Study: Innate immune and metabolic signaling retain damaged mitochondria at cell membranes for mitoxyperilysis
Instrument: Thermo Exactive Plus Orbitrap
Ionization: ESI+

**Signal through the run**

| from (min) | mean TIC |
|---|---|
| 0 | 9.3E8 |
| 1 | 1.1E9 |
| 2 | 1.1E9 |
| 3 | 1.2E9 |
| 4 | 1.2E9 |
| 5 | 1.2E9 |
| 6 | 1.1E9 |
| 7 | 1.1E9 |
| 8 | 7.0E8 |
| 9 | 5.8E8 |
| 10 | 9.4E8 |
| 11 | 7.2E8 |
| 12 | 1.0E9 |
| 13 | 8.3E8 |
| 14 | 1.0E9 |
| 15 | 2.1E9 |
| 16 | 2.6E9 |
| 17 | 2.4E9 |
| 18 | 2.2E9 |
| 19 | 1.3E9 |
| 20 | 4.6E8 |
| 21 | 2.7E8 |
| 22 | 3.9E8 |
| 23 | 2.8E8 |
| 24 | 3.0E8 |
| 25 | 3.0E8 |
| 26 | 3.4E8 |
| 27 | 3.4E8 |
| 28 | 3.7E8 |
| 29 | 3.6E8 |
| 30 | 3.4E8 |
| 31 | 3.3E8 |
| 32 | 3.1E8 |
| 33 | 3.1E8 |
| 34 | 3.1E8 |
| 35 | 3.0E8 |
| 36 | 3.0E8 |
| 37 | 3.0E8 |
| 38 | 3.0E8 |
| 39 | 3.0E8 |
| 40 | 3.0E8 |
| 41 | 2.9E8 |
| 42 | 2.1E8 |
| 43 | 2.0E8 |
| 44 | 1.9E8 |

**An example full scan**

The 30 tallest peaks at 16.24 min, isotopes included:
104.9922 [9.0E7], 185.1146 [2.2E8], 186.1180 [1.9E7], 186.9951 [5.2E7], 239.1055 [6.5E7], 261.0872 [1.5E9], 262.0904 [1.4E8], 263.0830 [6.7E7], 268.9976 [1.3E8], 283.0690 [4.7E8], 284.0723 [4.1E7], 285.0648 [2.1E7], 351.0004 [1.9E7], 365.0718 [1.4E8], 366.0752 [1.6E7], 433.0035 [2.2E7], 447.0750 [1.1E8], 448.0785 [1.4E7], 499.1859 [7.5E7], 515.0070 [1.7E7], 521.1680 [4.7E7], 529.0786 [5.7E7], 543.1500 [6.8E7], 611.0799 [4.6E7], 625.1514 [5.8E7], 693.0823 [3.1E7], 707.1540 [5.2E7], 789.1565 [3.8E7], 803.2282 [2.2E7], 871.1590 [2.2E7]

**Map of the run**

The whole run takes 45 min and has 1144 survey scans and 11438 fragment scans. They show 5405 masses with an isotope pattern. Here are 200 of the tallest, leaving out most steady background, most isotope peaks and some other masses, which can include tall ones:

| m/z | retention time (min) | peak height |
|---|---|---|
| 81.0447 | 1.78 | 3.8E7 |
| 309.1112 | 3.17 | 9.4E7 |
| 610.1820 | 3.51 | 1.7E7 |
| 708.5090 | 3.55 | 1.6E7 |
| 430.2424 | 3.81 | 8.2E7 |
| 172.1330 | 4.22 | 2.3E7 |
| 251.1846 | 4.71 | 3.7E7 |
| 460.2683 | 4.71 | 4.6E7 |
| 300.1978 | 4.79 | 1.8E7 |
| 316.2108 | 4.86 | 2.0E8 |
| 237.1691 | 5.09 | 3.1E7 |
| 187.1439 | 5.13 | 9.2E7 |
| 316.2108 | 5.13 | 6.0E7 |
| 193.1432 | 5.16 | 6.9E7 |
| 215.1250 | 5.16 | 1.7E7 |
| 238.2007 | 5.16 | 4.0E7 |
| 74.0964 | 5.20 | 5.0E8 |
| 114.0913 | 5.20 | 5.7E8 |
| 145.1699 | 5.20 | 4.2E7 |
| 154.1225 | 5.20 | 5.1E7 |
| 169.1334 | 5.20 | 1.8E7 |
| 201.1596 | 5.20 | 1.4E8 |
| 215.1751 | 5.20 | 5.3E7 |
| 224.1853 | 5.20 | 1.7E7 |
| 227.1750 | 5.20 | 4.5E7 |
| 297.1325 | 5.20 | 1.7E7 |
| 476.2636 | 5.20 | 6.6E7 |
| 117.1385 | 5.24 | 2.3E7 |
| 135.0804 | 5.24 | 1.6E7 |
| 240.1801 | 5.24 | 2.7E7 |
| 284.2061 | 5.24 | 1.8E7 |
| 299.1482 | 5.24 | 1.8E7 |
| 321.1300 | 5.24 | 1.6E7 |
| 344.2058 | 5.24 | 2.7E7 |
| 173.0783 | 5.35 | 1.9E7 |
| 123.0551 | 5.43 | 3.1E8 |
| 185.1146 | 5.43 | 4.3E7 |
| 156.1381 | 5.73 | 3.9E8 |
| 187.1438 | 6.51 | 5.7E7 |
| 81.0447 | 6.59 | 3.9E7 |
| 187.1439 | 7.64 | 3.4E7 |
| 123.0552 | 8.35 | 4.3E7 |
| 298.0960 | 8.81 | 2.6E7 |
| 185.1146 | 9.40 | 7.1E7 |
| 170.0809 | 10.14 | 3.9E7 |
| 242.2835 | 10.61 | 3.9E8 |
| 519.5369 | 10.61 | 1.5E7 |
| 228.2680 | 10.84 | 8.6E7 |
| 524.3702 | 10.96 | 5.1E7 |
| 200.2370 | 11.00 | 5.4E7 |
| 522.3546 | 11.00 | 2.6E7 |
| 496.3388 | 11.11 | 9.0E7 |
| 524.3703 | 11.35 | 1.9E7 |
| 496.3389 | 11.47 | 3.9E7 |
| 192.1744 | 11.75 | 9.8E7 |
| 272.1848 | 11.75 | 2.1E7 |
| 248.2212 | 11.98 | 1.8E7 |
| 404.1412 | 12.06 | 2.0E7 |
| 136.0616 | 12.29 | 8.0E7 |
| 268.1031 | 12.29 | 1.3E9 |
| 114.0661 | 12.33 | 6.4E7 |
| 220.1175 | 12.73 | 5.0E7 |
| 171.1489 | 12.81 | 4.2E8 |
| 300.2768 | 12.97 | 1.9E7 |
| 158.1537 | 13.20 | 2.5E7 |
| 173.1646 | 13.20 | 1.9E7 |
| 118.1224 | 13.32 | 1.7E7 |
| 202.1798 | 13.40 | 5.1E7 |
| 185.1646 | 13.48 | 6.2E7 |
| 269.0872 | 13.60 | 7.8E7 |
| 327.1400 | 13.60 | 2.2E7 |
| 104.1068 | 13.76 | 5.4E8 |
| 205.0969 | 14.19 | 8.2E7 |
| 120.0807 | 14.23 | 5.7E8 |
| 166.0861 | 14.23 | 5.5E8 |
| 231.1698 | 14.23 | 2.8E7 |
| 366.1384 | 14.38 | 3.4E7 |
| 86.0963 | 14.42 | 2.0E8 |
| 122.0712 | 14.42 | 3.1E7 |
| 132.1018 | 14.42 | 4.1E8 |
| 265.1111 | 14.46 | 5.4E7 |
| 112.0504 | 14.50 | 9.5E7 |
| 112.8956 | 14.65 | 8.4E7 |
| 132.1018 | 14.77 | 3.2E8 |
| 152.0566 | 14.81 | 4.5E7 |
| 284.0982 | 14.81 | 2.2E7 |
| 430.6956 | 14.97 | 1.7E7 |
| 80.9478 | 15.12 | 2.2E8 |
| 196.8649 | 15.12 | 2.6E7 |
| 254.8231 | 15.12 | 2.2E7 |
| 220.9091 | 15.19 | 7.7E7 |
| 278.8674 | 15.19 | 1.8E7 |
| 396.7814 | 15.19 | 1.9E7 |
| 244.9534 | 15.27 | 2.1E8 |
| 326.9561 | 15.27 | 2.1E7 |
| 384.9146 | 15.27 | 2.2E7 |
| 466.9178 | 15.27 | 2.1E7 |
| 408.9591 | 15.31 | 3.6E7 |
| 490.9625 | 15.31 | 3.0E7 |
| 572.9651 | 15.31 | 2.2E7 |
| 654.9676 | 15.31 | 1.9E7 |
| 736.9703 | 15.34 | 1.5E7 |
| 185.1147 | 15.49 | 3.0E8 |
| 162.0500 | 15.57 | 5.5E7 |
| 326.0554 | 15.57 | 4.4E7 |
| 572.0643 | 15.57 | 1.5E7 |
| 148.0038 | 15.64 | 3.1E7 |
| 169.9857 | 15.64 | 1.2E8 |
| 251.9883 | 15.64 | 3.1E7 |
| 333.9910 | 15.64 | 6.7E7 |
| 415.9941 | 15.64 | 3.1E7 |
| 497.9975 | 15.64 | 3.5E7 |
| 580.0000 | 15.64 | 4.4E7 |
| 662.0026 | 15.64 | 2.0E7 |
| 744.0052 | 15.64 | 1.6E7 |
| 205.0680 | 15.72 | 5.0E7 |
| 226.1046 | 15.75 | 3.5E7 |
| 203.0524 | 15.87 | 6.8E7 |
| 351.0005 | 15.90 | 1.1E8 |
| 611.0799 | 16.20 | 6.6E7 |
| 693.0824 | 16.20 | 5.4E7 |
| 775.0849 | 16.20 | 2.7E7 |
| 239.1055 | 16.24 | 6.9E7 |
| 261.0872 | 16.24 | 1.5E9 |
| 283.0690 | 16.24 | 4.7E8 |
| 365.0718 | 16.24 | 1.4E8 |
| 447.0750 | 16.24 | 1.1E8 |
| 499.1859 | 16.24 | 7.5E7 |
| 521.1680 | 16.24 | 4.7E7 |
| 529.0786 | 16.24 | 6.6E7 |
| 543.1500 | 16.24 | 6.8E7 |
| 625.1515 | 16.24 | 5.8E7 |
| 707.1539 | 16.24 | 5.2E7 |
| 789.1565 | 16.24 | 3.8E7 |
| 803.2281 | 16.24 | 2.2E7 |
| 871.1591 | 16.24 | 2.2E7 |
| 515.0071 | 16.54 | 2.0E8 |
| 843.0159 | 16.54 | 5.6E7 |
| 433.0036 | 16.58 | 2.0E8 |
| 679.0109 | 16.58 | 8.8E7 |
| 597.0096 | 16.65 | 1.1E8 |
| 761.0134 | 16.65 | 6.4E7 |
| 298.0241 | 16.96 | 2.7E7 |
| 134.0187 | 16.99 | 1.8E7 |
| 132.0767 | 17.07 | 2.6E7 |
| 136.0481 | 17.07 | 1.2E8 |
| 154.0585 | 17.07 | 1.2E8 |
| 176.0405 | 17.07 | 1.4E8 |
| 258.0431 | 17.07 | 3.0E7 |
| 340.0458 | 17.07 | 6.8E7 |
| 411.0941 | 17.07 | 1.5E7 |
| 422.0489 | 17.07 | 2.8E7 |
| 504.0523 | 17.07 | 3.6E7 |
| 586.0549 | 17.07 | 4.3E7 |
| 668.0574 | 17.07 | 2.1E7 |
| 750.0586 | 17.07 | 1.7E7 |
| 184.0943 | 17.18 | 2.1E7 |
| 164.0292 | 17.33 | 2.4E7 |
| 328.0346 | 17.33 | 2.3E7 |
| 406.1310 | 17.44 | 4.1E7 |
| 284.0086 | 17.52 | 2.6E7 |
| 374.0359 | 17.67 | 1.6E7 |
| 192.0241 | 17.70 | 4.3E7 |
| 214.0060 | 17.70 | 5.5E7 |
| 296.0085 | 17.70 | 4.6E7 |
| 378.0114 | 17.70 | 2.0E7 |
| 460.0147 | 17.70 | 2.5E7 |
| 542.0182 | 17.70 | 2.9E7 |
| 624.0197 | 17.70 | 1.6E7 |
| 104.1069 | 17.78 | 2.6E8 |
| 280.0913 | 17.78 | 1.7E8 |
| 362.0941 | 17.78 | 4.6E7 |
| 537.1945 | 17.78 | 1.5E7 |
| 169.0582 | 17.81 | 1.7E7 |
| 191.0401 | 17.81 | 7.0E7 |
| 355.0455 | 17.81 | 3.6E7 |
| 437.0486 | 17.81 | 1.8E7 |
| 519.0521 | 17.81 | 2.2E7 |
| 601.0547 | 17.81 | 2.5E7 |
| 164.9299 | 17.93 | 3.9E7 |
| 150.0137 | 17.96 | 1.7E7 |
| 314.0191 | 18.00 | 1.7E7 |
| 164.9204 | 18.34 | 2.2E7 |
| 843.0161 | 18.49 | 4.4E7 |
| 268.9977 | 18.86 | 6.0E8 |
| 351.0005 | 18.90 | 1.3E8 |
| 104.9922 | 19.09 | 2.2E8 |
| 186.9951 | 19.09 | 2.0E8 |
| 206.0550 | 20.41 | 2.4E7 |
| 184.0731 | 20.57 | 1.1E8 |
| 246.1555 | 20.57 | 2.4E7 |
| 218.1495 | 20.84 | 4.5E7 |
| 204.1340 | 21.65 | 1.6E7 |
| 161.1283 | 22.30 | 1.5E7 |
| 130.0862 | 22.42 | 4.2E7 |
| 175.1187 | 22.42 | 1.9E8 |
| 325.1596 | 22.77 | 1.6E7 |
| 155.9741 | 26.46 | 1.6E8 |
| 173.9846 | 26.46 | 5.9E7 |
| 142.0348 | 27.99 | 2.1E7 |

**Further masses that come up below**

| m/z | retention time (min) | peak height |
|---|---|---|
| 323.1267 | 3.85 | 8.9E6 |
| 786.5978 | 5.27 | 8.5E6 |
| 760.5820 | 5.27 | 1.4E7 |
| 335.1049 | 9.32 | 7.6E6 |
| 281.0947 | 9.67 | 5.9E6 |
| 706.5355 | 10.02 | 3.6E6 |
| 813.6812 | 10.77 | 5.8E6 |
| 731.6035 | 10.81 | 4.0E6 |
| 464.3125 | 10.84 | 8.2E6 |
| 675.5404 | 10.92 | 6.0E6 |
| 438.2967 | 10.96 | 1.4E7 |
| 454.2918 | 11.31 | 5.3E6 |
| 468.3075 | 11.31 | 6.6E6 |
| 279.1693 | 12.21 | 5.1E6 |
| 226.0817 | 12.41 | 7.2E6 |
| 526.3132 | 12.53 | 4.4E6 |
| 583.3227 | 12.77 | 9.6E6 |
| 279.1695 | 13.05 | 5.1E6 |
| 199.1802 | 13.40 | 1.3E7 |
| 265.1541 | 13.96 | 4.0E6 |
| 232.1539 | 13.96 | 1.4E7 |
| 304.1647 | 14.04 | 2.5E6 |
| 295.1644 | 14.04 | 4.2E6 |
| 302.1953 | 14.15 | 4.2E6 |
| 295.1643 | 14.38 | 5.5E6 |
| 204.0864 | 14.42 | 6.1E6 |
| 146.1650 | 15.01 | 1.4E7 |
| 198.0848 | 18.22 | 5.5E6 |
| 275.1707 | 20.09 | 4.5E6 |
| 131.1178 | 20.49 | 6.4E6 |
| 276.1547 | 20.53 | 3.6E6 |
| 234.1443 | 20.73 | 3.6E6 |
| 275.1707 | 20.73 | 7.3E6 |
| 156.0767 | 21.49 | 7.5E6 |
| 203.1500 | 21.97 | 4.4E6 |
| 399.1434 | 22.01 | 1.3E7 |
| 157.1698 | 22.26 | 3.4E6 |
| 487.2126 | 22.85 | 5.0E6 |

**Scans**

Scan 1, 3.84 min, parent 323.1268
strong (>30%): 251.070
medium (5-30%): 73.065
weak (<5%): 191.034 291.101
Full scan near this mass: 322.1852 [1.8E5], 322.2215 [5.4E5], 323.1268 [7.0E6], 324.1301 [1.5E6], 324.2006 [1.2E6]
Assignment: C20H18O4, seen as [M+H]+. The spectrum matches Pyranocoumarin, COC1(C)CC(c2ccccc2)c2c(c3ccccc3oc2=O)O1 (MSI level 2). Class: Phenylpropanoids and polyketides / Coumarins and derivatives.
Peak formulas, by exact mass: m/z 73.065 C4H9O+; m/z 191.034 C10H7O4+; m/z 251.070 C16H11O3+ loss of C4H8O; m/z 291.101 C19H15O3+ loss of CH4O

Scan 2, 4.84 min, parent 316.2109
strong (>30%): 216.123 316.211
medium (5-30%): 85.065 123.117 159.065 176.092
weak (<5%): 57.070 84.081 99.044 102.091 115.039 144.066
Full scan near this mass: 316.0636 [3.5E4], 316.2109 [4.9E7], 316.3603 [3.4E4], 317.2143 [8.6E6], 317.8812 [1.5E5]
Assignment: Tentatively COC(=O)CCC(=O)OCCN1C(C)(C)CC(O)CC1(C)C (C16H29NO5, [M+H]+). Estimated probability 0.66.
Peak formulas, by exact mass: m/z 85.065 C5H9O+; m/z 102.091 C5H12NO+; m/z 115.039 C5H7O3+; m/z 123.117 C9H15+; m/z 159.065 C7H11O4+; m/z 176.092 C7H14NO4+; m/z 216.123 C10H18NO4+; m/z 316.211 precursor
Ranked candidates for C16H29NO5 [M+H]+: COC(=O)CCC(=O)OCCN1C(C)(C)CC(O)CC1(C)C, p=0.66; C=C(CC(=O)OC)OOCCN1C(C)(C)CC(O)CC1(C)C, p=0.06; COC(=O)CCC(=O)OCCN1C(C)(C)CCC(O)C1(C)C, p=0.03; not listed, p=0.25

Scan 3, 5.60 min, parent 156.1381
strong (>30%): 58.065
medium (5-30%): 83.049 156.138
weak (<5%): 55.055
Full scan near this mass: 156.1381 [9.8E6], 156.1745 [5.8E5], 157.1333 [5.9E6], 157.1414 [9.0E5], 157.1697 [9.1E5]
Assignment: Likely Triacetonamine, CC1(C)CC(=O)CC(C)(C)N1 (C9H17NO, [M+H]+). Estimated probability 0.86. Class: Piperidines.
Peak formulas, by exact mass: m/z 58.065 C3H8N+ loss of C6H10O; m/z 83.049 C5H7O+ loss of C4H11N; m/z 156.138 precursor
Ranked candidates for C9H17NO [M+H]+: Triacetonamine, CC1(C)CC(=O)CC(C)(C)N1, p=0.86; not listed, p=0.14

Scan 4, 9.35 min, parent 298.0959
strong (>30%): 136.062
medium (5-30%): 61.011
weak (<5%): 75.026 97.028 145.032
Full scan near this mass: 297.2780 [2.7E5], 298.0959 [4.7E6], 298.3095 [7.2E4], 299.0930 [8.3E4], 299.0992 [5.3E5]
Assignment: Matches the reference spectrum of 5'-methylthioadenosine. Formula C11H15N5O3S, ion [M+H]+, structure CSCC1OC(n2cnc3c(N)ncnc32)C(O)C1O. Belongs to 5-deoxyribonucleosides.
Peak formulas, by exact mass: m/z 61.011 C2H5S+; m/z 75.026 C3H7S+; m/z 97.028 C5H5O2+; m/z 136.062 C5H6N5+ protonated adenine; m/z 145.032 C6H9O2S+

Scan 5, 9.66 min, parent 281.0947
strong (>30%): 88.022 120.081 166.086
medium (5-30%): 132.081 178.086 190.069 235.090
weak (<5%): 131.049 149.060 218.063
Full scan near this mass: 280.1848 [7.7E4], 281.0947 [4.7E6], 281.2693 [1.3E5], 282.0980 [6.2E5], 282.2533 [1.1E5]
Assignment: Tentatively 3-phenyl-2-(1,3-thiazolidine-4-carbonylamino)propanoic acid, O=C(O)C(Cc1ccccc1)NC(=O)C1CSCN1 or a related isomer (C13H16N2O3S, [M+H]+). Estimated probability 0.58. Class: Carboxylic acids and derivatives.
Peak formulas, by exact mass: m/z 88.022 C3H6NS+; m/z 120.081 C8H10N+; m/z 132.081 C9H10N+; m/z 149.060 C9H9O2+; m/z 166.086 C9H12NO2+; m/z 178.086 C10H12NO2+; m/z 190.069 C11H12NS+ loss of C2H5NO3; m/z 218.063 C12H12NOS+ loss of CH5NO2; m/z 235.090 C12H15N2OS+ loss of CH2O2

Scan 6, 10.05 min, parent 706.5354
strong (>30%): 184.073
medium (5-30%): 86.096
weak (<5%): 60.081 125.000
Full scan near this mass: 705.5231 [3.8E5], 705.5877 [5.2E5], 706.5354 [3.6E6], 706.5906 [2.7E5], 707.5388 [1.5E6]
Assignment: Lipid: PC 30:0 (C38H76NO8P, [M+H]+).
Peak formulas, by exact mass: m/z 86.096 C5H12N+; m/z 125.000 C2H6O4P+; m/z 184.073 C5H15NO4P+

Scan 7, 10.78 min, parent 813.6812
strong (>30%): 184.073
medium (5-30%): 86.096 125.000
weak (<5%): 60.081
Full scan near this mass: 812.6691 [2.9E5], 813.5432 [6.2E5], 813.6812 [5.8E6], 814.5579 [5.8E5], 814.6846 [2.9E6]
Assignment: SM 42:2;O2, C47H93N2O6P, [M+H]+; sphingomyelin by its class-specific fragments.
Peak formulas, by exact mass: m/z 86.096 C5H12N+; m/z 125.000 C2H6O4P+; m/z 184.073 C5H15NO4P+

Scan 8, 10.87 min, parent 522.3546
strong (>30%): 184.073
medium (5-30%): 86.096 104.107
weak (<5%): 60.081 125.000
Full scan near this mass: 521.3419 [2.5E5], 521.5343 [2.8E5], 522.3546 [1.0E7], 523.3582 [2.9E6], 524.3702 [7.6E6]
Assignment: Level 3: LPC 18:1 | C26H52NO7P | [M+H]+.
Peak formulas, by exact mass: m/z 86.096 C5H12N+; m/z 104.107 C5H14NO+; m/z 125.000 C2H6O4P+; m/z 184.073 C5H15NO4P+

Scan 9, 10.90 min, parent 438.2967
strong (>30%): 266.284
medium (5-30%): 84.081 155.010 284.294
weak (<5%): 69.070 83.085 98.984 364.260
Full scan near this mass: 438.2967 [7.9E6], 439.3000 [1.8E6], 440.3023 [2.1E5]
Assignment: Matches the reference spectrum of LPE O-16:1: C21H44NO6P, ion [M+H]+. Compound class: ether lysophosphatidylethanolamine.
Peak formulas, by exact mass: m/z 83.085 C6H11+; m/z 84.081 C5H10N+; m/z 98.984 H4O4P+; m/z 155.010 C3H8O5P+; m/z 266.284 C18H36N+; m/z 284.294 C18H38NO+; m/z 364.260 C18H39NO4P+ loss of C3H6O2

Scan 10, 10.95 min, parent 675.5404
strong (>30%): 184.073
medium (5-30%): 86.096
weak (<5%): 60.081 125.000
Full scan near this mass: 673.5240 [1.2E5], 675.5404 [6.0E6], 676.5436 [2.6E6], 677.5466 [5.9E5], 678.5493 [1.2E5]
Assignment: Lipid: SM 32:1;O2 (C37H75N2O6P, [M+H]+).
Peak formulas, by exact mass: m/z 86.096 C5H12N+; m/z 125.000 C2H6O4P+; m/z 184.073 C5H15NO4P+

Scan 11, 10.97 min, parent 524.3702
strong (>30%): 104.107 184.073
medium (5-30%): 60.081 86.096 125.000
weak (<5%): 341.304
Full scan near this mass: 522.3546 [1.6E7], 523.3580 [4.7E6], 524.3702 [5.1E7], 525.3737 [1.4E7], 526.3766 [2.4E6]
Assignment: Fragments are those of a lysophosphatidylcholine. Mass fits LPC 18:0, C26H54NO7P, as [M+H]+.
Peak formulas, by exact mass: m/z 60.081 C3H10N+; m/z 86.096 C5H12N+; m/z 104.107 C5H14NO+; m/z 125.000 C2H6O4P+; m/z 184.073 C5H15NO4P+

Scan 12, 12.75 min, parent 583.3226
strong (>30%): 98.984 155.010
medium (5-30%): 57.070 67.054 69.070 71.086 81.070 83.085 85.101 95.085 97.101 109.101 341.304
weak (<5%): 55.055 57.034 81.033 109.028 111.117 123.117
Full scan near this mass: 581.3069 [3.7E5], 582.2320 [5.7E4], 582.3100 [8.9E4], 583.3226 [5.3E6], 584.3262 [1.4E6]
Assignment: Probably LPI 18:0, C27H53O12P, as [M+H-H2O]+. Estimated probability 0.84.
Peak formulas, by exact mass: m/z 57.070 C4H9+; m/z 67.054 C5H7+; m/z 69.070 C5H9+; m/z 71.086 C5H11+; m/z 81.033 C5H5O+; m/z 81.070 C6H9+; m/z 83.085 C6H11+; m/z 85.101 C6H13+; m/z 95.085 C7H11+; m/z 97.101 C7H13+; m/z 98.984 H4O4P+; m/z 109.028 C6H5O2+; m/z 109.101 C8H13+; m/z 123.117 C9H15+; m/z 155.010 C3H8O5P+; m/z 341.304 C21H41O3+

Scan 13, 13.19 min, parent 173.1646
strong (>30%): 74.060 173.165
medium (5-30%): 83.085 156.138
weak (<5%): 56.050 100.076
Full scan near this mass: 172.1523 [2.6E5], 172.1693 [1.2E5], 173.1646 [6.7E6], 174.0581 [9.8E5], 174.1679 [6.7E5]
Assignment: Tentatively 1-hydroxy-2,2,6,6-tetramethylpiperidin-4-amine, CC1(C)CC(N)CC(C)(C)N1O (C9H20N2O, [M+H]+). Estimated probability 0.53. Class: Piperidines.
Peak formulas, by exact mass: m/z 74.060 C3H8NO+ loss of C6H13N; m/z 83.085 C6H11+ loss of C3H10N2O; m/z 100.076 C5H10NO+ loss of C4H11N; m/z 156.138 C9H18NO+ loss of NH3; m/z 173.165 precursor
Ranked candidates for C9H20N2O [M+H]+: 1-hydroxy-2,2,6,6-tetramethylpiperidin-4-amine, CC1(C)CC(N)CC(C)(C)N1O, p=0.53; not listed, p=0.47

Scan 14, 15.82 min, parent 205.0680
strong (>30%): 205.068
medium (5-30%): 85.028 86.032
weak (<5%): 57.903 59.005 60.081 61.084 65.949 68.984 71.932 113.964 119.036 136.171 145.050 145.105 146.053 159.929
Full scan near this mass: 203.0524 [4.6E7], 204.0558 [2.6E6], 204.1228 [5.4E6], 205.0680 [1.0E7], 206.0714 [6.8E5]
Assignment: [M+Na]+ of C6H14O6; probably Mannitol, OCC(O)C(O)C(O)C(O)CO or a near isomer.

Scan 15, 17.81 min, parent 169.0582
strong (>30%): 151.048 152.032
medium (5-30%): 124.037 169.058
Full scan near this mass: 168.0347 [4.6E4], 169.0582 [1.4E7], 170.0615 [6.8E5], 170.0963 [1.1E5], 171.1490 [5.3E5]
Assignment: Glutamine, NC(=O)CCC(N)C(=O)O; C5H10N2O3, [M+Na]+. No standard was run. Estimated probability 0.94. Class: Carboxylic acids and derivatives.
Peak formulas, by exact mass: m/z 124.037 C4H7NNaO2+ loss of CH3NO; m/z 151.048 C5H8N2NaO2+ loss of H2O; m/z 152.032 C5H7NNaO3+ loss of NH3; m/z 169.058 precursor
Ranked candidates for C5H10N2O3 [M+Na]+: Glutamine, NC(=O)CCC(N)C(=O)O, p=0.94; not listed, p=0.06

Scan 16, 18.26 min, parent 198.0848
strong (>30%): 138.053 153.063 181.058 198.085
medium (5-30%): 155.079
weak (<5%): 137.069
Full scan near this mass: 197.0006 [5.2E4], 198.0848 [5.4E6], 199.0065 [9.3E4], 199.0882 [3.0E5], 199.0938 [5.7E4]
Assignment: Citrulline, C6H13N3O3, [M+Na]+, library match (level 2). SMILES NC(=O)NCCCC(N)C(=O)O. Compound class: Organic acids and derivatives > Carboxylic acids and derivatives.
Peak formulas, by exact mass: m/z 137.069 C5H10N2NaO+ loss of CH3NO2; m/z 138.053 C5H9NNaO2+ loss of CH4N2O; m/z 153.063 C5H10N2NaO2+ loss of CH3NO; m/z 155.079 C5H12N2NaO2+ loss of HNCO; m/z 181.058 C6H10N2NaO3+ loss of NH3; m/z 198.085 precursor

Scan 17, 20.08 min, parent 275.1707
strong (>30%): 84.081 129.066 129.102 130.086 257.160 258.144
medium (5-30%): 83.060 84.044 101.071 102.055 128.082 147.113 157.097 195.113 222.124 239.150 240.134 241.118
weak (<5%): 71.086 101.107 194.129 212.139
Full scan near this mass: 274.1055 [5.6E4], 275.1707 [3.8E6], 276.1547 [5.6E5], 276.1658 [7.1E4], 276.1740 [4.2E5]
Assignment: Tentatively Gln-Lys, NCCCCC(NC(=O)C(N)CCC(N)=O)C(=O)O or a related isomer (C11H22N4O4, [M+H]+). Estimated probability 0.64. Class: Carboxylic acids and derivatives.
Peak formulas, by exact mass: m/z 83.060 C4H7N2+; m/z 84.044 C4H6NO+; m/z 84.081 C5H10N+; m/z 101.071 C4H9N2O+; m/z 101.107 C5H13N2+; m/z 102.055 C4H8NO2+; m/z 128.082 C5H10N3O+; m/z 129.066 C5H9N2O2+; m/z 129.102 C6H13N2O+; m/z 130.086 C6H12NO2+; m/z 147.113 C6H15N2O2+; m/z 157.097 C7H13N2O2+; m/z 195.113 C10H15N2O2+; m/z 222.124 C11H16N3O2+ loss of 2 H2O + NH3; m/z 239.150 C11H19N4O2+ loss of 2 H2O; m/z 240.134 C11H18N3O3+ loss of H2O + NH3; m/z 257.160 C11H21N4O3+ loss of H2O; m/z 258.144 C11H20N3O4+ loss of NH3

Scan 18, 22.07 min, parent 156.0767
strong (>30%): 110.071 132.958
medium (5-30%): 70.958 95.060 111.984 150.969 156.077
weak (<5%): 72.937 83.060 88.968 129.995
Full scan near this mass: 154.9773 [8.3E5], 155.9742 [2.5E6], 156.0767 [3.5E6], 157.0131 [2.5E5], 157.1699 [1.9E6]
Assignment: Tentatively histidine, NC(Cc1c[nH]cn1)C(=O)O (C6H9N3O2, [M+H]+). Estimated probability 0.67. Class: Carboxylic acids and derivatives.
Peak formulas, by exact mass: m/z 95.060 C5H7N2+ loss of CH3NO2; m/z 110.071 C5H8N3+ loss of CH2O2; m/z 156.077 precursor
Ranked candidates for C6H9N3O2 [M+H]+: histidine, NC(Cc1c[nH]cn1)C(=O)O, p=0.67; not listed, p=0.33

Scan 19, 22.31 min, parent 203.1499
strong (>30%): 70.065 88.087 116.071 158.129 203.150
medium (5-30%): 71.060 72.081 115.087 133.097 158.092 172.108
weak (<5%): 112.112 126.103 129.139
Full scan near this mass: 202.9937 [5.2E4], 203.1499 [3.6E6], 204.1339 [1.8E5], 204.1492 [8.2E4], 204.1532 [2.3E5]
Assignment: Tentatively Symmetric dimethylarginine, CN=C(NC)NCCCC(N)C(=O)O (C8H18N4O2, [M+H]+). Estimated probability 0.53. Class: Carboxylic acids and derivatives.
Peak formulas, by exact mass: m/z 70.065 C4H8N+; m/z 71.060 C3H7N2+; m/z 72.081 C4H10N+; m/z 88.087 C3H10N3+; m/z 112.112 C7H14N+ loss of CH5N3O2; m/z 115.087 C5H11N2O+ loss of C3H8N2O; m/z 116.071 C5H10NO2+ loss of C3H9N3; m/z 129.139 C7H17N2+ loss of CH2N2O2; m/z 133.097 C5H13N2O2+ loss of C3H6N2; m/z 158.092 C6H12N3O2+ loss of C2H7N; m/z 158.129 C7H16N3O+ loss of CH3NO; m/z 172.108 C7H14N3O2+ loss of CH5N; m/z 203.150 precursor
Ranked candidates for C8H18N4O2 [M+H]+: Symmetric dimethylarginine, CN=C(NC)NCCCC(N)C(=O)O, p=0.53; N,N-dimethylarginine, [H]N=C(NCCCC(N)C(=O)O)N(C)C, p=0.12; not listed, p=0.35

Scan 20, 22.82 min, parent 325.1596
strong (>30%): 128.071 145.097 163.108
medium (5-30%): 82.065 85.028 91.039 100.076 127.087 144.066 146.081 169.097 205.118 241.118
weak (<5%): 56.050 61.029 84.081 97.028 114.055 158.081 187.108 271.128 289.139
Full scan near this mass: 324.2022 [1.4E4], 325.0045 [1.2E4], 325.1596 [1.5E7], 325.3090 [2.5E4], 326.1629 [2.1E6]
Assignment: [M+H]+ of C12H24N2O8; probably 5-(beta-galactosyloxy)-lysine, NCC(CCC(N)C(=O)O)OC1OC(CO)C(O)C(O)C1O or a near isomer. Estimated probability 0.72. Class: Fatty Acyls.
Peak formulas, by exact mass: m/z 61.029 C2H5O2+; m/z 82.065 C5H8N+; m/z 84.081 C5H10N+; m/z 85.028 C4H5O2+; m/z 91.039 C3H7O3+; m/z 100.076 C5H10NO+; m/z 114.055 C5H8NO2+; m/z 127.087 C6H11N2O+; m/z 128.071 C6H10NO2+; m/z 144.066 C6H10NO3+; m/z 145.097 C6H13N2O2+; m/z 146.081 C6H12NO3+; m/z 158.081 C7H12NO3+; m/z 163.108 C6H15N2O3+; m/z 169.097 C8H13N2O2+; m/z 205.118 C8H17N2O4+; m/z 241.118 C11H17N2O4+

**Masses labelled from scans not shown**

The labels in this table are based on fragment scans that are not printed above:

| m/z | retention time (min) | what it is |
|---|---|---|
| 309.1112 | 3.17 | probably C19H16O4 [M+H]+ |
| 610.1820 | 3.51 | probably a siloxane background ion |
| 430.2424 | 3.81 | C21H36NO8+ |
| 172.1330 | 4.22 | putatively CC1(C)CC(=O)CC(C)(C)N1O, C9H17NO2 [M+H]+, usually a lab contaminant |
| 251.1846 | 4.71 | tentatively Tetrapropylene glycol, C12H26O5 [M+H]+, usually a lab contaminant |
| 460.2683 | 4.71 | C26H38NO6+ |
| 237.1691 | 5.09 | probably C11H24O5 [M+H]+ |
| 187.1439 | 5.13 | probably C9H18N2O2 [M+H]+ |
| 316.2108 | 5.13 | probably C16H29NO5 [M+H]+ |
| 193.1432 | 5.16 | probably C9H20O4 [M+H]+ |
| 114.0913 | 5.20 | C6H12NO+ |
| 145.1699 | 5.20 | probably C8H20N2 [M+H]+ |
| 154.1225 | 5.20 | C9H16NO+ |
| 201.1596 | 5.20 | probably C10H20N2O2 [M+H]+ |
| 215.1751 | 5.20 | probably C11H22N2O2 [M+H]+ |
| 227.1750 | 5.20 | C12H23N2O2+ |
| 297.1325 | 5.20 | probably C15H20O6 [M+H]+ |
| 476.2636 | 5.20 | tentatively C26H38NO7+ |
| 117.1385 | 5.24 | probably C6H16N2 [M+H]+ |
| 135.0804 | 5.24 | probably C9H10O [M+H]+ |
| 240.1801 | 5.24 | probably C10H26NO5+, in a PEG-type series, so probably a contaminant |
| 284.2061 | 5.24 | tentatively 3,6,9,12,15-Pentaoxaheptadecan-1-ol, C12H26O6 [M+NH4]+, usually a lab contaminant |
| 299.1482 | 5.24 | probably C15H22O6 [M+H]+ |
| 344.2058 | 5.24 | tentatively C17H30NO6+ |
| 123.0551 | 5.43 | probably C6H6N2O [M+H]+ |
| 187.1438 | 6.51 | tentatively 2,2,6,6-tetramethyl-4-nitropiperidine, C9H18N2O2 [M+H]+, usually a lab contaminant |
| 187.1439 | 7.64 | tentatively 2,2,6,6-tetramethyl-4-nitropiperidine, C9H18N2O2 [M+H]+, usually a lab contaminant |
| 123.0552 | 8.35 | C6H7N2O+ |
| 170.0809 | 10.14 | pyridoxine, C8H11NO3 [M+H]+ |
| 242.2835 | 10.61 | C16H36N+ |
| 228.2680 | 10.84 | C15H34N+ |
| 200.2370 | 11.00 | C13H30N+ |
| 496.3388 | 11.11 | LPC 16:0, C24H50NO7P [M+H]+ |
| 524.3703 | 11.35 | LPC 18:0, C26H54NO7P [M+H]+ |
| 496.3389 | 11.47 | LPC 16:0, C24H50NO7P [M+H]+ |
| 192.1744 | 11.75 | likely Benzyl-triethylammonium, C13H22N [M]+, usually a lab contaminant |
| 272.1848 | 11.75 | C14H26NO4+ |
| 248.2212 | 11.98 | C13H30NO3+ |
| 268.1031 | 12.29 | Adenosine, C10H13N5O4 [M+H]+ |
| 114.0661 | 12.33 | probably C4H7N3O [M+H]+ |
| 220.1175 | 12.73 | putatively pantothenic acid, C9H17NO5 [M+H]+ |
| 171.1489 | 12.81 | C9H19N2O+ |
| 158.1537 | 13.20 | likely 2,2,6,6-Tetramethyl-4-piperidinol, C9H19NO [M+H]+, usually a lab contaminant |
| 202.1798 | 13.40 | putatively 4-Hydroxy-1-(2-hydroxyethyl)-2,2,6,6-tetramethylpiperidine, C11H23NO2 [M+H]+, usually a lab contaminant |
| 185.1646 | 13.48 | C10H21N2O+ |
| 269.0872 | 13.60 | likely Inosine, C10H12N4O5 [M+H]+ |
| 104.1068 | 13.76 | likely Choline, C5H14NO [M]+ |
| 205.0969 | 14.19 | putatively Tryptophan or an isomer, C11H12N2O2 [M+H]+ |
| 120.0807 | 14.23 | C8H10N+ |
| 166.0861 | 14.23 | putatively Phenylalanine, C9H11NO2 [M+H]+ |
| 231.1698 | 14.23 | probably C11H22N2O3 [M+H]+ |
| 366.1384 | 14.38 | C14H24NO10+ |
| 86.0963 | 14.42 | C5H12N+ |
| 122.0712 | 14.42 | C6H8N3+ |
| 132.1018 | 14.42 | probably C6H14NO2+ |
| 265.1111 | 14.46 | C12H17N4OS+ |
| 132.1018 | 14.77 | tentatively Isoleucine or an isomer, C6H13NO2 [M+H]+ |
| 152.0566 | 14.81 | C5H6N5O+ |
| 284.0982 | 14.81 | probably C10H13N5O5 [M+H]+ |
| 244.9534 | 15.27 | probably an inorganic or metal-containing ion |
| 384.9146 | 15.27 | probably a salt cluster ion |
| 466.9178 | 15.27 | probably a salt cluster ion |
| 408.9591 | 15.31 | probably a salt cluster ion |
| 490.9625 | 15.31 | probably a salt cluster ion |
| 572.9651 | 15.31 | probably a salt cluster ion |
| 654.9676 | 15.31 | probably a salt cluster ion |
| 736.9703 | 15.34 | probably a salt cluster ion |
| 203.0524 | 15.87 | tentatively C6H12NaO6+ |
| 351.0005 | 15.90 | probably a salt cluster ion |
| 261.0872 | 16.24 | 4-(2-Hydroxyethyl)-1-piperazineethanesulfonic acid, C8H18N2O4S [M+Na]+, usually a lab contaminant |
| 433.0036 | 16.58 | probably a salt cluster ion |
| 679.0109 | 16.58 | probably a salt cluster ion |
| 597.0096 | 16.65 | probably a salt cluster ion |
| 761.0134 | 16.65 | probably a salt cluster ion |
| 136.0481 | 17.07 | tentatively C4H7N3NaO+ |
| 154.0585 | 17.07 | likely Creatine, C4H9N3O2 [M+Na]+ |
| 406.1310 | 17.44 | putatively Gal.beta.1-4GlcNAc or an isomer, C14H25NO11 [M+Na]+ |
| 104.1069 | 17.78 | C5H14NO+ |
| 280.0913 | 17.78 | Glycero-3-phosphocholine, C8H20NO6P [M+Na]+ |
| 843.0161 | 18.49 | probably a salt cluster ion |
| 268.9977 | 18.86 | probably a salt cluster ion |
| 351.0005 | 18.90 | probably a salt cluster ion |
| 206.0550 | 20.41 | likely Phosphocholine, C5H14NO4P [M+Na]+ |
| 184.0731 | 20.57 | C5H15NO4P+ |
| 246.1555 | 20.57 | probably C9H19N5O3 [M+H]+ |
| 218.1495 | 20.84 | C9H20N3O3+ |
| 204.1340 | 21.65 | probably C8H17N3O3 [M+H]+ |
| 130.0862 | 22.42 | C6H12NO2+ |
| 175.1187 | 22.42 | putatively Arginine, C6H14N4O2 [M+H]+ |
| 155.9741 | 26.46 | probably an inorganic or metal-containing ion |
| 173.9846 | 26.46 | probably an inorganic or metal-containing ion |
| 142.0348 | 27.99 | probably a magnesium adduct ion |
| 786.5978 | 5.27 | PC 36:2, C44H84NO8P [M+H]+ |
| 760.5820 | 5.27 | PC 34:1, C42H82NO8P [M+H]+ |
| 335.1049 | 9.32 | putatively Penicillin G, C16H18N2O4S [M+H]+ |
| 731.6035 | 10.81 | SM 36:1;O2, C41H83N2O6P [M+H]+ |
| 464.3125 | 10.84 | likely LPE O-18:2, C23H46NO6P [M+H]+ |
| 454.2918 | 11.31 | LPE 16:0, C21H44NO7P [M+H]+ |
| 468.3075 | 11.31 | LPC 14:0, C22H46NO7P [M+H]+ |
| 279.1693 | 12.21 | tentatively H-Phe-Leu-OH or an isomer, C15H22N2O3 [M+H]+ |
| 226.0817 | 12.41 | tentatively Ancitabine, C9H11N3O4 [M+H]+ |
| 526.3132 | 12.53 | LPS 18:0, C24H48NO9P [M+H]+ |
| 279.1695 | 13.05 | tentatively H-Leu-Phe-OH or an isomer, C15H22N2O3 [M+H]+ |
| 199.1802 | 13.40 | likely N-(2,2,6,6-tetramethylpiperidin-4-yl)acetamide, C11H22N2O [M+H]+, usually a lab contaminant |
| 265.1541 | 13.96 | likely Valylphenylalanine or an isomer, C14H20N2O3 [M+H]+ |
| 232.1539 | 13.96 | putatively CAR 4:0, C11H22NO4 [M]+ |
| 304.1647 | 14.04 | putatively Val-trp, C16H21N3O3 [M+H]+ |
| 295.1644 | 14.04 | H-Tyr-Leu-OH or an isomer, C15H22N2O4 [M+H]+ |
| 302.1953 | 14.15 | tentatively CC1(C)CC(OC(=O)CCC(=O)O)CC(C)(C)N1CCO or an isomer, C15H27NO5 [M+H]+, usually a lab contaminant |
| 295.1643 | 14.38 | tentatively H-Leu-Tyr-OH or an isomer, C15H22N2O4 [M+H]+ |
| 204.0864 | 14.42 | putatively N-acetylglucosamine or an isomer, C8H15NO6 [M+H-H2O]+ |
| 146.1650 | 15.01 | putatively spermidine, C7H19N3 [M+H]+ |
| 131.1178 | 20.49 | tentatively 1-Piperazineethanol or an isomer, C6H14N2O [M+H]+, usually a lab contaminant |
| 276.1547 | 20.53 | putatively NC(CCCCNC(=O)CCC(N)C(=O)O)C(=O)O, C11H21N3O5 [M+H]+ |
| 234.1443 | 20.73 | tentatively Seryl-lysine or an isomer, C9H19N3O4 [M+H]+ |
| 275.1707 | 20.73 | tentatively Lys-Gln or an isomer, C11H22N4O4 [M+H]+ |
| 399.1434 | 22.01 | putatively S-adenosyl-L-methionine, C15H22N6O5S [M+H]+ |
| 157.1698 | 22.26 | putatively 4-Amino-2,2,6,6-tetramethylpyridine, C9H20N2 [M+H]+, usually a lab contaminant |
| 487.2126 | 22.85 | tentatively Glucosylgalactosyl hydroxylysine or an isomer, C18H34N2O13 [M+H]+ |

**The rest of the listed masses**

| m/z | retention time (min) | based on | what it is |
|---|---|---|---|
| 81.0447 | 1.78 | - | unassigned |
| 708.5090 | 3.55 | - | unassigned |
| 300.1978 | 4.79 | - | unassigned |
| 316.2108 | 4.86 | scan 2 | tentatively COC(=O)CCC(=O)OCCN1C(C)(C)CC(O)CC1(C)C, C16H29NO5 [M+H]+, usually a lab contaminant |
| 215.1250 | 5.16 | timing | probably [M+Na]+ of the molecule that gives 193.1432 (C9H20O4) |
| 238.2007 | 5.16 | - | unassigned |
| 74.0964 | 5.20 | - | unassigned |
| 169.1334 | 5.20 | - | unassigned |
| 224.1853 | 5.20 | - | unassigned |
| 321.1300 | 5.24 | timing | probably [M+Na]+ of the molecule that gives 299.1482 (C15H22O6) |
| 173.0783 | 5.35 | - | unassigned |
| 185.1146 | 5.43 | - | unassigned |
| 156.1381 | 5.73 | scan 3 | likely Triacetonamine, C9H17NO [M+H]+, usually a lab contaminant |
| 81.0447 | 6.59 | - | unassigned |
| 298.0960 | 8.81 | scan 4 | putatively 5'-methylthioadenosine, C11H15N5O3S [M+H]+ |
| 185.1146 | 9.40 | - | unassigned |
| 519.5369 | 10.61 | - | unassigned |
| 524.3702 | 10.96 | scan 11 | LPC 18:0, C26H54NO7P [M+H]+ |
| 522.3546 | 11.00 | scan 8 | LPC 18:1, C26H52NO7P [M+H]+ |
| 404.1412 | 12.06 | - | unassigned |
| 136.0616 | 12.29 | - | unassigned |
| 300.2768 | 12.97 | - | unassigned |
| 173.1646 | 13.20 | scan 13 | tentatively 1-hydroxy-2,2,6,6-tetramethylpiperidin-4-amine, C9H20N2O [M+H]+ |
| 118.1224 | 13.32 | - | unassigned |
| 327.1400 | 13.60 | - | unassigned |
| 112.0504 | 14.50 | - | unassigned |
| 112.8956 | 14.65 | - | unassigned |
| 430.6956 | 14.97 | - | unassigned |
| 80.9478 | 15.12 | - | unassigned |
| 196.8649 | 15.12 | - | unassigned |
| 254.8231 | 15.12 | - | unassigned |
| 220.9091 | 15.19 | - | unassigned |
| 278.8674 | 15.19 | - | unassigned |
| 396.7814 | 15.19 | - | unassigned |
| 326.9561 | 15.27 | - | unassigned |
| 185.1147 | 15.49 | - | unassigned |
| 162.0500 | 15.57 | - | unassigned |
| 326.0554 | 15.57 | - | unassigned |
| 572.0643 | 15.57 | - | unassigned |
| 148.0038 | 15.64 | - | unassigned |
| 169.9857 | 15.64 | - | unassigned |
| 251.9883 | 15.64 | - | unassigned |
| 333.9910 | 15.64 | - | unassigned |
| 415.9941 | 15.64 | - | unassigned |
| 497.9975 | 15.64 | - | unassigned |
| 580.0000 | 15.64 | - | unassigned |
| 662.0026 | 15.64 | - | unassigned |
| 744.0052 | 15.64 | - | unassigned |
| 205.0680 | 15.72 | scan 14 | likely Mannitol or an isomer, C6H14O6 [M+Na]+ |
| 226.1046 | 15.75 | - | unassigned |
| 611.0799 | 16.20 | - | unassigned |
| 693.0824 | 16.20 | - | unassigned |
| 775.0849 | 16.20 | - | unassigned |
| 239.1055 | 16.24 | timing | probably [M+H]+ of the molecule that gives 261.0872 (C8H18N2O4S), usually a lab contaminant |
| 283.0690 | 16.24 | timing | probably [M+2Na-H]+ of the molecule that gives 261.0872 (C8H18N2O4S), usually a lab contaminant |
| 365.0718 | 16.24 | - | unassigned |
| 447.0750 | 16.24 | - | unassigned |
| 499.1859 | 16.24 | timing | probably [2M+Na]+ of the molecule that gives 261.0872 (C8H18N2O4S), usually a lab contaminant |
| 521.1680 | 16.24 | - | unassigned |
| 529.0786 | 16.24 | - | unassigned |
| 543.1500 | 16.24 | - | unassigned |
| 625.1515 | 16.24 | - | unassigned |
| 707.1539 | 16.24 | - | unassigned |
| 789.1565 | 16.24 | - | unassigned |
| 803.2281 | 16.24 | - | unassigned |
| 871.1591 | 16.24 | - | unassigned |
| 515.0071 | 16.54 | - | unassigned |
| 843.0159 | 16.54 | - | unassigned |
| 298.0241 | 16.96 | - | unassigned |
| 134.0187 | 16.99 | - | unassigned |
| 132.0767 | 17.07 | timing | probably [M+H]+ of the molecule that gives 154.0585 (likely Creatine) |
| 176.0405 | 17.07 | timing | probably [M+2Na-H]+ of the molecule that gives 154.0585 (likely Creatine) |
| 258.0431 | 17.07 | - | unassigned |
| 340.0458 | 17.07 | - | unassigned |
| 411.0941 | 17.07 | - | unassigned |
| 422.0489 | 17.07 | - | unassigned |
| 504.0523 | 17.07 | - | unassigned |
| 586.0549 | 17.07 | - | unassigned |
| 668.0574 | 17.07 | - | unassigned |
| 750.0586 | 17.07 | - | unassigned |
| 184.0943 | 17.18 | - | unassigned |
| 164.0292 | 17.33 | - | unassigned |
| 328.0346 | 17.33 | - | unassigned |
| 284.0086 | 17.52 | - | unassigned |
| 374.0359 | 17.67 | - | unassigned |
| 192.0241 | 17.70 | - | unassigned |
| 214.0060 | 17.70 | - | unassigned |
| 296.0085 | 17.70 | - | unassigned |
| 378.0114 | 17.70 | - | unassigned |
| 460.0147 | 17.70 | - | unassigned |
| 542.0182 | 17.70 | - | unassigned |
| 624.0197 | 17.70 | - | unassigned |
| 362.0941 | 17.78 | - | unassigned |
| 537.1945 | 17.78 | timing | probably [2M+Na]+ of the molecule that gives 280.0913 (Glycero-3-phosphocholine) |
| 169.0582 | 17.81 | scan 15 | Glutamine, C5H10N2O3 [M+Na]+ |
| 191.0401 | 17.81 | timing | probably [M+2Na-H]+ of the molecule that gives 169.0582 (Glutamine) |
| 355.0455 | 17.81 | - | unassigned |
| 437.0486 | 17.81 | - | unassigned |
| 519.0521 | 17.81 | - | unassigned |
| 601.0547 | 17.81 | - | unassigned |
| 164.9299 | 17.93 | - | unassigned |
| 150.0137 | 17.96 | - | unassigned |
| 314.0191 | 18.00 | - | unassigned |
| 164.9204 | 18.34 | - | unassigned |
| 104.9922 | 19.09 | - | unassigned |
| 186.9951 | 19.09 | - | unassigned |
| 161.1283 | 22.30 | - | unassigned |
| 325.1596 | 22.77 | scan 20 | likely 5-(beta-galactosyloxy)-lysine or an isomer, C12H24N2O8 [M+H]+ |
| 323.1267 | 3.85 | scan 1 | putatively Pyranocoumarin, C20H18O4 [M+H]+ |
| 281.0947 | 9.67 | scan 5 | tentatively 3-phenyl-2-(1,3-thiazolidine-4-carbonylamino)propanoic acid or an isomer, C13H16N2O3S [M+H]+ |
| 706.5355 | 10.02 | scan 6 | PC 30:0, C38H76NO8P [M+H]+ |
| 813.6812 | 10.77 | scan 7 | SM 42:2;O2, C47H93N2O6P [M+H]+ |
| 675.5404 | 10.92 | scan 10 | SM 32:1;O2, C37H75N2O6P [M+H]+ |
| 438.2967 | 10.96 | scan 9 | putatively LPE O-16:1, C21H44NO6P [M+H]+ |
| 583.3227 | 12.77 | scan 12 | likely LPI 18:0, C27H53O12P [M+H-H2O]+ |
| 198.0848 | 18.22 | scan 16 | putatively Citrulline, C6H13N3O3 [M+Na]+ |
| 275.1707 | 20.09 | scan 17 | tentatively Gln-Lys or an isomer, C11H22N4O4 [M+H]+ |
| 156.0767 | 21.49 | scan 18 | tentatively histidine, C6H9N3O2 [M+H]+ |
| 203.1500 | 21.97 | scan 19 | tentatively Symmetric dimethylarginine, C8H18N4O2 [M+H]+ |

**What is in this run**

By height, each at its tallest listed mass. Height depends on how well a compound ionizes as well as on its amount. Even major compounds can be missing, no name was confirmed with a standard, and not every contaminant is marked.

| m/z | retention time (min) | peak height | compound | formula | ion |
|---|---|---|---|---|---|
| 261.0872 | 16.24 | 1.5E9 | 4-(2-Hydroxyethyl)-1-piperazineethanesulfonic acid, usually a lab contaminant | C8H18N2O4S | [M+Na]+ |
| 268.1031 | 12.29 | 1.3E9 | Adenosine | C10H13N5O4 | [M+H]+ |
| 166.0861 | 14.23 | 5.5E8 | putatively Phenylalanine | C9H11NO2 | [M+H]+ |
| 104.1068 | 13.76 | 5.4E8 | likely Choline | C5H14NO | [M]+ |
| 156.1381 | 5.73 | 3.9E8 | likely Triacetonamine, usually a lab contaminant | C9H17NO | [M+H]+ |
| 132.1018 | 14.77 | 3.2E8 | tentatively Isoleucine or an isomer | C6H13NO2 | [M+H]+ |
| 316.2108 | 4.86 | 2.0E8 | tentatively COC(=O)CCC(=O)OCCN1C(C)(C)CC(O)CC1(C)C, usually a lab contaminant | C16H29NO5 | [M+H]+ |
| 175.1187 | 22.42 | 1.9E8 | putatively Arginine | C6H14N4O2 | [M+H]+ |
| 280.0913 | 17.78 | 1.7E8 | Glycero-3-phosphocholine | C8H20NO6P | [M+Na]+ |
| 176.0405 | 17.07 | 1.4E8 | likely Creatine | C4H9N3O2 | probably [M+2Na-H]+ |
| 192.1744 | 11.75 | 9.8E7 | likely Benzyl-triethylammonium, usually a lab contaminant | C13H22N | [M]+ |
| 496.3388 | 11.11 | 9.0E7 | LPC 16:0 | C24H50NO7P | [M+H]+ |
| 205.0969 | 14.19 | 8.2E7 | putatively Tryptophan or an isomer | C11H12N2O2 | [M+H]+ |
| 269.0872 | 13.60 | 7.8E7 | likely Inosine | C10H12N4O5 | [M+H]+ |
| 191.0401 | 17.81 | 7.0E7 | Glutamine | C5H10N2O3 | probably [M+2Na-H]+ |
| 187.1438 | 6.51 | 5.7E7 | tentatively 2,2,6,6-tetramethyl-4-nitropiperidine, usually a lab contaminant | C9H18N2O2 | [M+H]+ |
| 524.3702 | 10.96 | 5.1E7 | LPC 18:0 | C26H54NO7P | [M+H]+ |
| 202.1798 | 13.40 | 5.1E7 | putatively 4-Hydroxy-1-(2-hydroxyethyl)-2,2,6,6-tetramethylpiperidine, usually a lab contaminant | C11H23NO2 | [M+H]+ |
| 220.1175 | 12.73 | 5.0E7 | putatively pantothenic acid | C9H17NO5 | [M+H]+ |
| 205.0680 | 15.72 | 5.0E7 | likely Mannitol or an isomer | C6H14O6 | [M+Na]+ |
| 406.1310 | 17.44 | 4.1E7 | putatively Gal.beta.1-4GlcNAc or an isomer | C14H25NO11 | [M+Na]+ |
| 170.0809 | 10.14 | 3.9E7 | pyridoxine | C8H11NO3 | [M+H]+ |
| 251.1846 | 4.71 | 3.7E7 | tentatively Tetrapropylene glycol, usually a lab contaminant | C12H26O5 | [M+H]+ |
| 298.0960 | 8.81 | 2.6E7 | putatively 5'-methylthioadenosine | C11H15N5O3S | [M+H]+ |
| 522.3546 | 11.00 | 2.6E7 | LPC 18:1 | C26H52NO7P | [M+H]+ |
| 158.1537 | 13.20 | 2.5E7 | likely 2,2,6,6-Tetramethyl-4-piperidinol, usually a lab contaminant | C9H19NO | [M+H]+ |
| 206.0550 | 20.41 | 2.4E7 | likely Phosphocholine | C5H14NO4P | [M+Na]+ |
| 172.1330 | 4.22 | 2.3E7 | putatively CC1(C)CC(=O)CC(C)(C)N1O, usually a lab contaminant | C9H17NO2 | [M+H]+ |
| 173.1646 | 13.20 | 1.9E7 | tentatively 1-hydroxy-2,2,6,6-tetramethylpiperidin-4-amine | C9H20N2O | [M+H]+ |
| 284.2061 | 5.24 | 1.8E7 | tentatively 3,6,9,12,15-Pentaoxaheptadecan-1-ol, usually a lab contaminant | C12H26O6 | [M+NH4]+ |
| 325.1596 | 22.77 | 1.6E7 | likely 5-(beta-galactosyloxy)-lysine or an isomer | C12H24N2O8 | [M+H]+ |
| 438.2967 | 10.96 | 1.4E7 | putatively LPE O-16:1 | C21H44NO6P | [M+H]+ |
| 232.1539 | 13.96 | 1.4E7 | putatively CAR 4:0 | C11H22NO4 | [M]+ |
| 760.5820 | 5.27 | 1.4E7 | PC 34:1 | C42H82NO8P | [M+H]+ |
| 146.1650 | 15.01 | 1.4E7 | putatively spermidine | C7H19N3 | [M+H]+ |
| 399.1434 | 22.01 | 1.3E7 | putatively S-adenosyl-L-methionine | C15H22N6O5S | [M+H]+ |
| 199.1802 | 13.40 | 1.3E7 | likely N-(2,2,6,6-tetramethylpiperidin-4-yl)acetamide, usually a lab contaminant | C11H22N2O | [M+H]+ |
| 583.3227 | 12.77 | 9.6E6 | likely LPI 18:0 | C27H53O12P | [M+H-H2O]+ |
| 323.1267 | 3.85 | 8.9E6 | putatively Pyranocoumarin | C20H18O4 | [M+H]+ |
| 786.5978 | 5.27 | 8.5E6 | PC 36:2 | C44H84NO8P | [M+H]+ |
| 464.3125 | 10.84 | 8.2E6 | likely LPE O-18:2 | C23H46NO6P | [M+H]+ |
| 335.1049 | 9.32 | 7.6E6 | putatively Penicillin G | C16H18N2O4S | [M+H]+ |
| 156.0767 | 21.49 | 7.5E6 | tentatively histidine | C6H9N3O2 | [M+H]+ |
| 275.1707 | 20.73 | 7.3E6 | tentatively Lys-Gln or an isomer | C11H22N4O4 | [M+H]+ |
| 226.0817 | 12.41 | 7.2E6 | tentatively Ancitabine | C9H11N3O4 | [M+H]+ |
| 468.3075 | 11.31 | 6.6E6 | LPC 14:0 | C22H46NO7P | [M+H]+ |
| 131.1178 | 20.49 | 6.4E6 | tentatively 1-Piperazineethanol or an isomer, usually a lab contaminant | C6H14N2O | [M+H]+ |
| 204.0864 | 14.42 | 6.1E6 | putatively N-acetylglucosamine or an isomer | C8H15NO6 | [M+H-H2O]+ |
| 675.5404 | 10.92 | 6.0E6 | SM 32:1;O2 | C37H75N2O6P | [M+H]+ |
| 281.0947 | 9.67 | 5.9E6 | tentatively 3-phenyl-2-(1,3-thiazolidine-4-carbonylamino)propanoic acid or an isomer | C13H16N2O3S | [M+H]+ |
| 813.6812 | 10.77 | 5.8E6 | SM 42:2;O2 | C47H93N2O6P | [M+H]+ |
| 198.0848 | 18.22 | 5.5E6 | putatively Citrulline | C6H13N3O3 | [M+Na]+ |
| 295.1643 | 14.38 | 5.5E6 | tentatively H-Leu-Tyr-OH or an isomer | C15H22N2O4 | [M+H]+ |
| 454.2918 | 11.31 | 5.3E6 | LPE 16:0 | C21H44NO7P | [M+H]+ |
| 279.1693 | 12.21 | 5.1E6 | tentatively H-Phe-Leu-OH or an isomer | C15H22N2O3 | [M+H]+ |
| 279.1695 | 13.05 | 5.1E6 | tentatively H-Leu-Phe-OH or an isomer | C15H22N2O3 | [M+H]+ |
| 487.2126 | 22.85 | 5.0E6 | tentatively Glucosylgalactosyl hydroxylysine or an isomer | C18H34N2O13 | [M+H]+ |
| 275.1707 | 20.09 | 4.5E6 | tentatively Gln-Lys or an isomer | C11H22N4O4 | [M+H]+ |
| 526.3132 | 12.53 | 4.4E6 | LPS 18:0 | C24H48NO9P | [M+H]+ |
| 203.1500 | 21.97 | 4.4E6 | tentatively Symmetric dimethylarginine | C8H18N4O2 | [M+H]+ |
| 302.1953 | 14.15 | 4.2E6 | tentatively CC1(C)CC(OC(=O)CCC(=O)O)CC(C)(C)N1CCO or an isomer, usually a lab contaminant | C15H27NO5 | [M+H]+ |
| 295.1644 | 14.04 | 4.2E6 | H-Tyr-Leu-OH or an isomer | C15H22N2O4 | [M+H]+ |
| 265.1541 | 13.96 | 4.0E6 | likely Valylphenylalanine or an isomer | C14H20N2O3 | [M+H]+ |
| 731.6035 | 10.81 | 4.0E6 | SM 36:1;O2 | C41H83N2O6P | [M+H]+ |
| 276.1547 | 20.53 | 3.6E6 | putatively NC(CCCCNC(=O)CCC(N)C(=O)O)C(=O)O | C11H21N3O5 | [M+H]+ |
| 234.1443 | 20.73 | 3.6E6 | tentatively Seryl-lysine or an isomer | C9H19N3O4 | [M+H]+ |
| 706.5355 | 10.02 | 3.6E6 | PC 30:0 | C38H76NO8P | [M+H]+ |
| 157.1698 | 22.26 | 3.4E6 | putatively 4-Amino-2,2,6,6-tetramethylpyridine, usually a lab contaminant | C9H20N2 | [M+H]+ |
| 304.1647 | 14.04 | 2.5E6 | putatively Val-trp | C16H21N3O3 | [M+H]+ |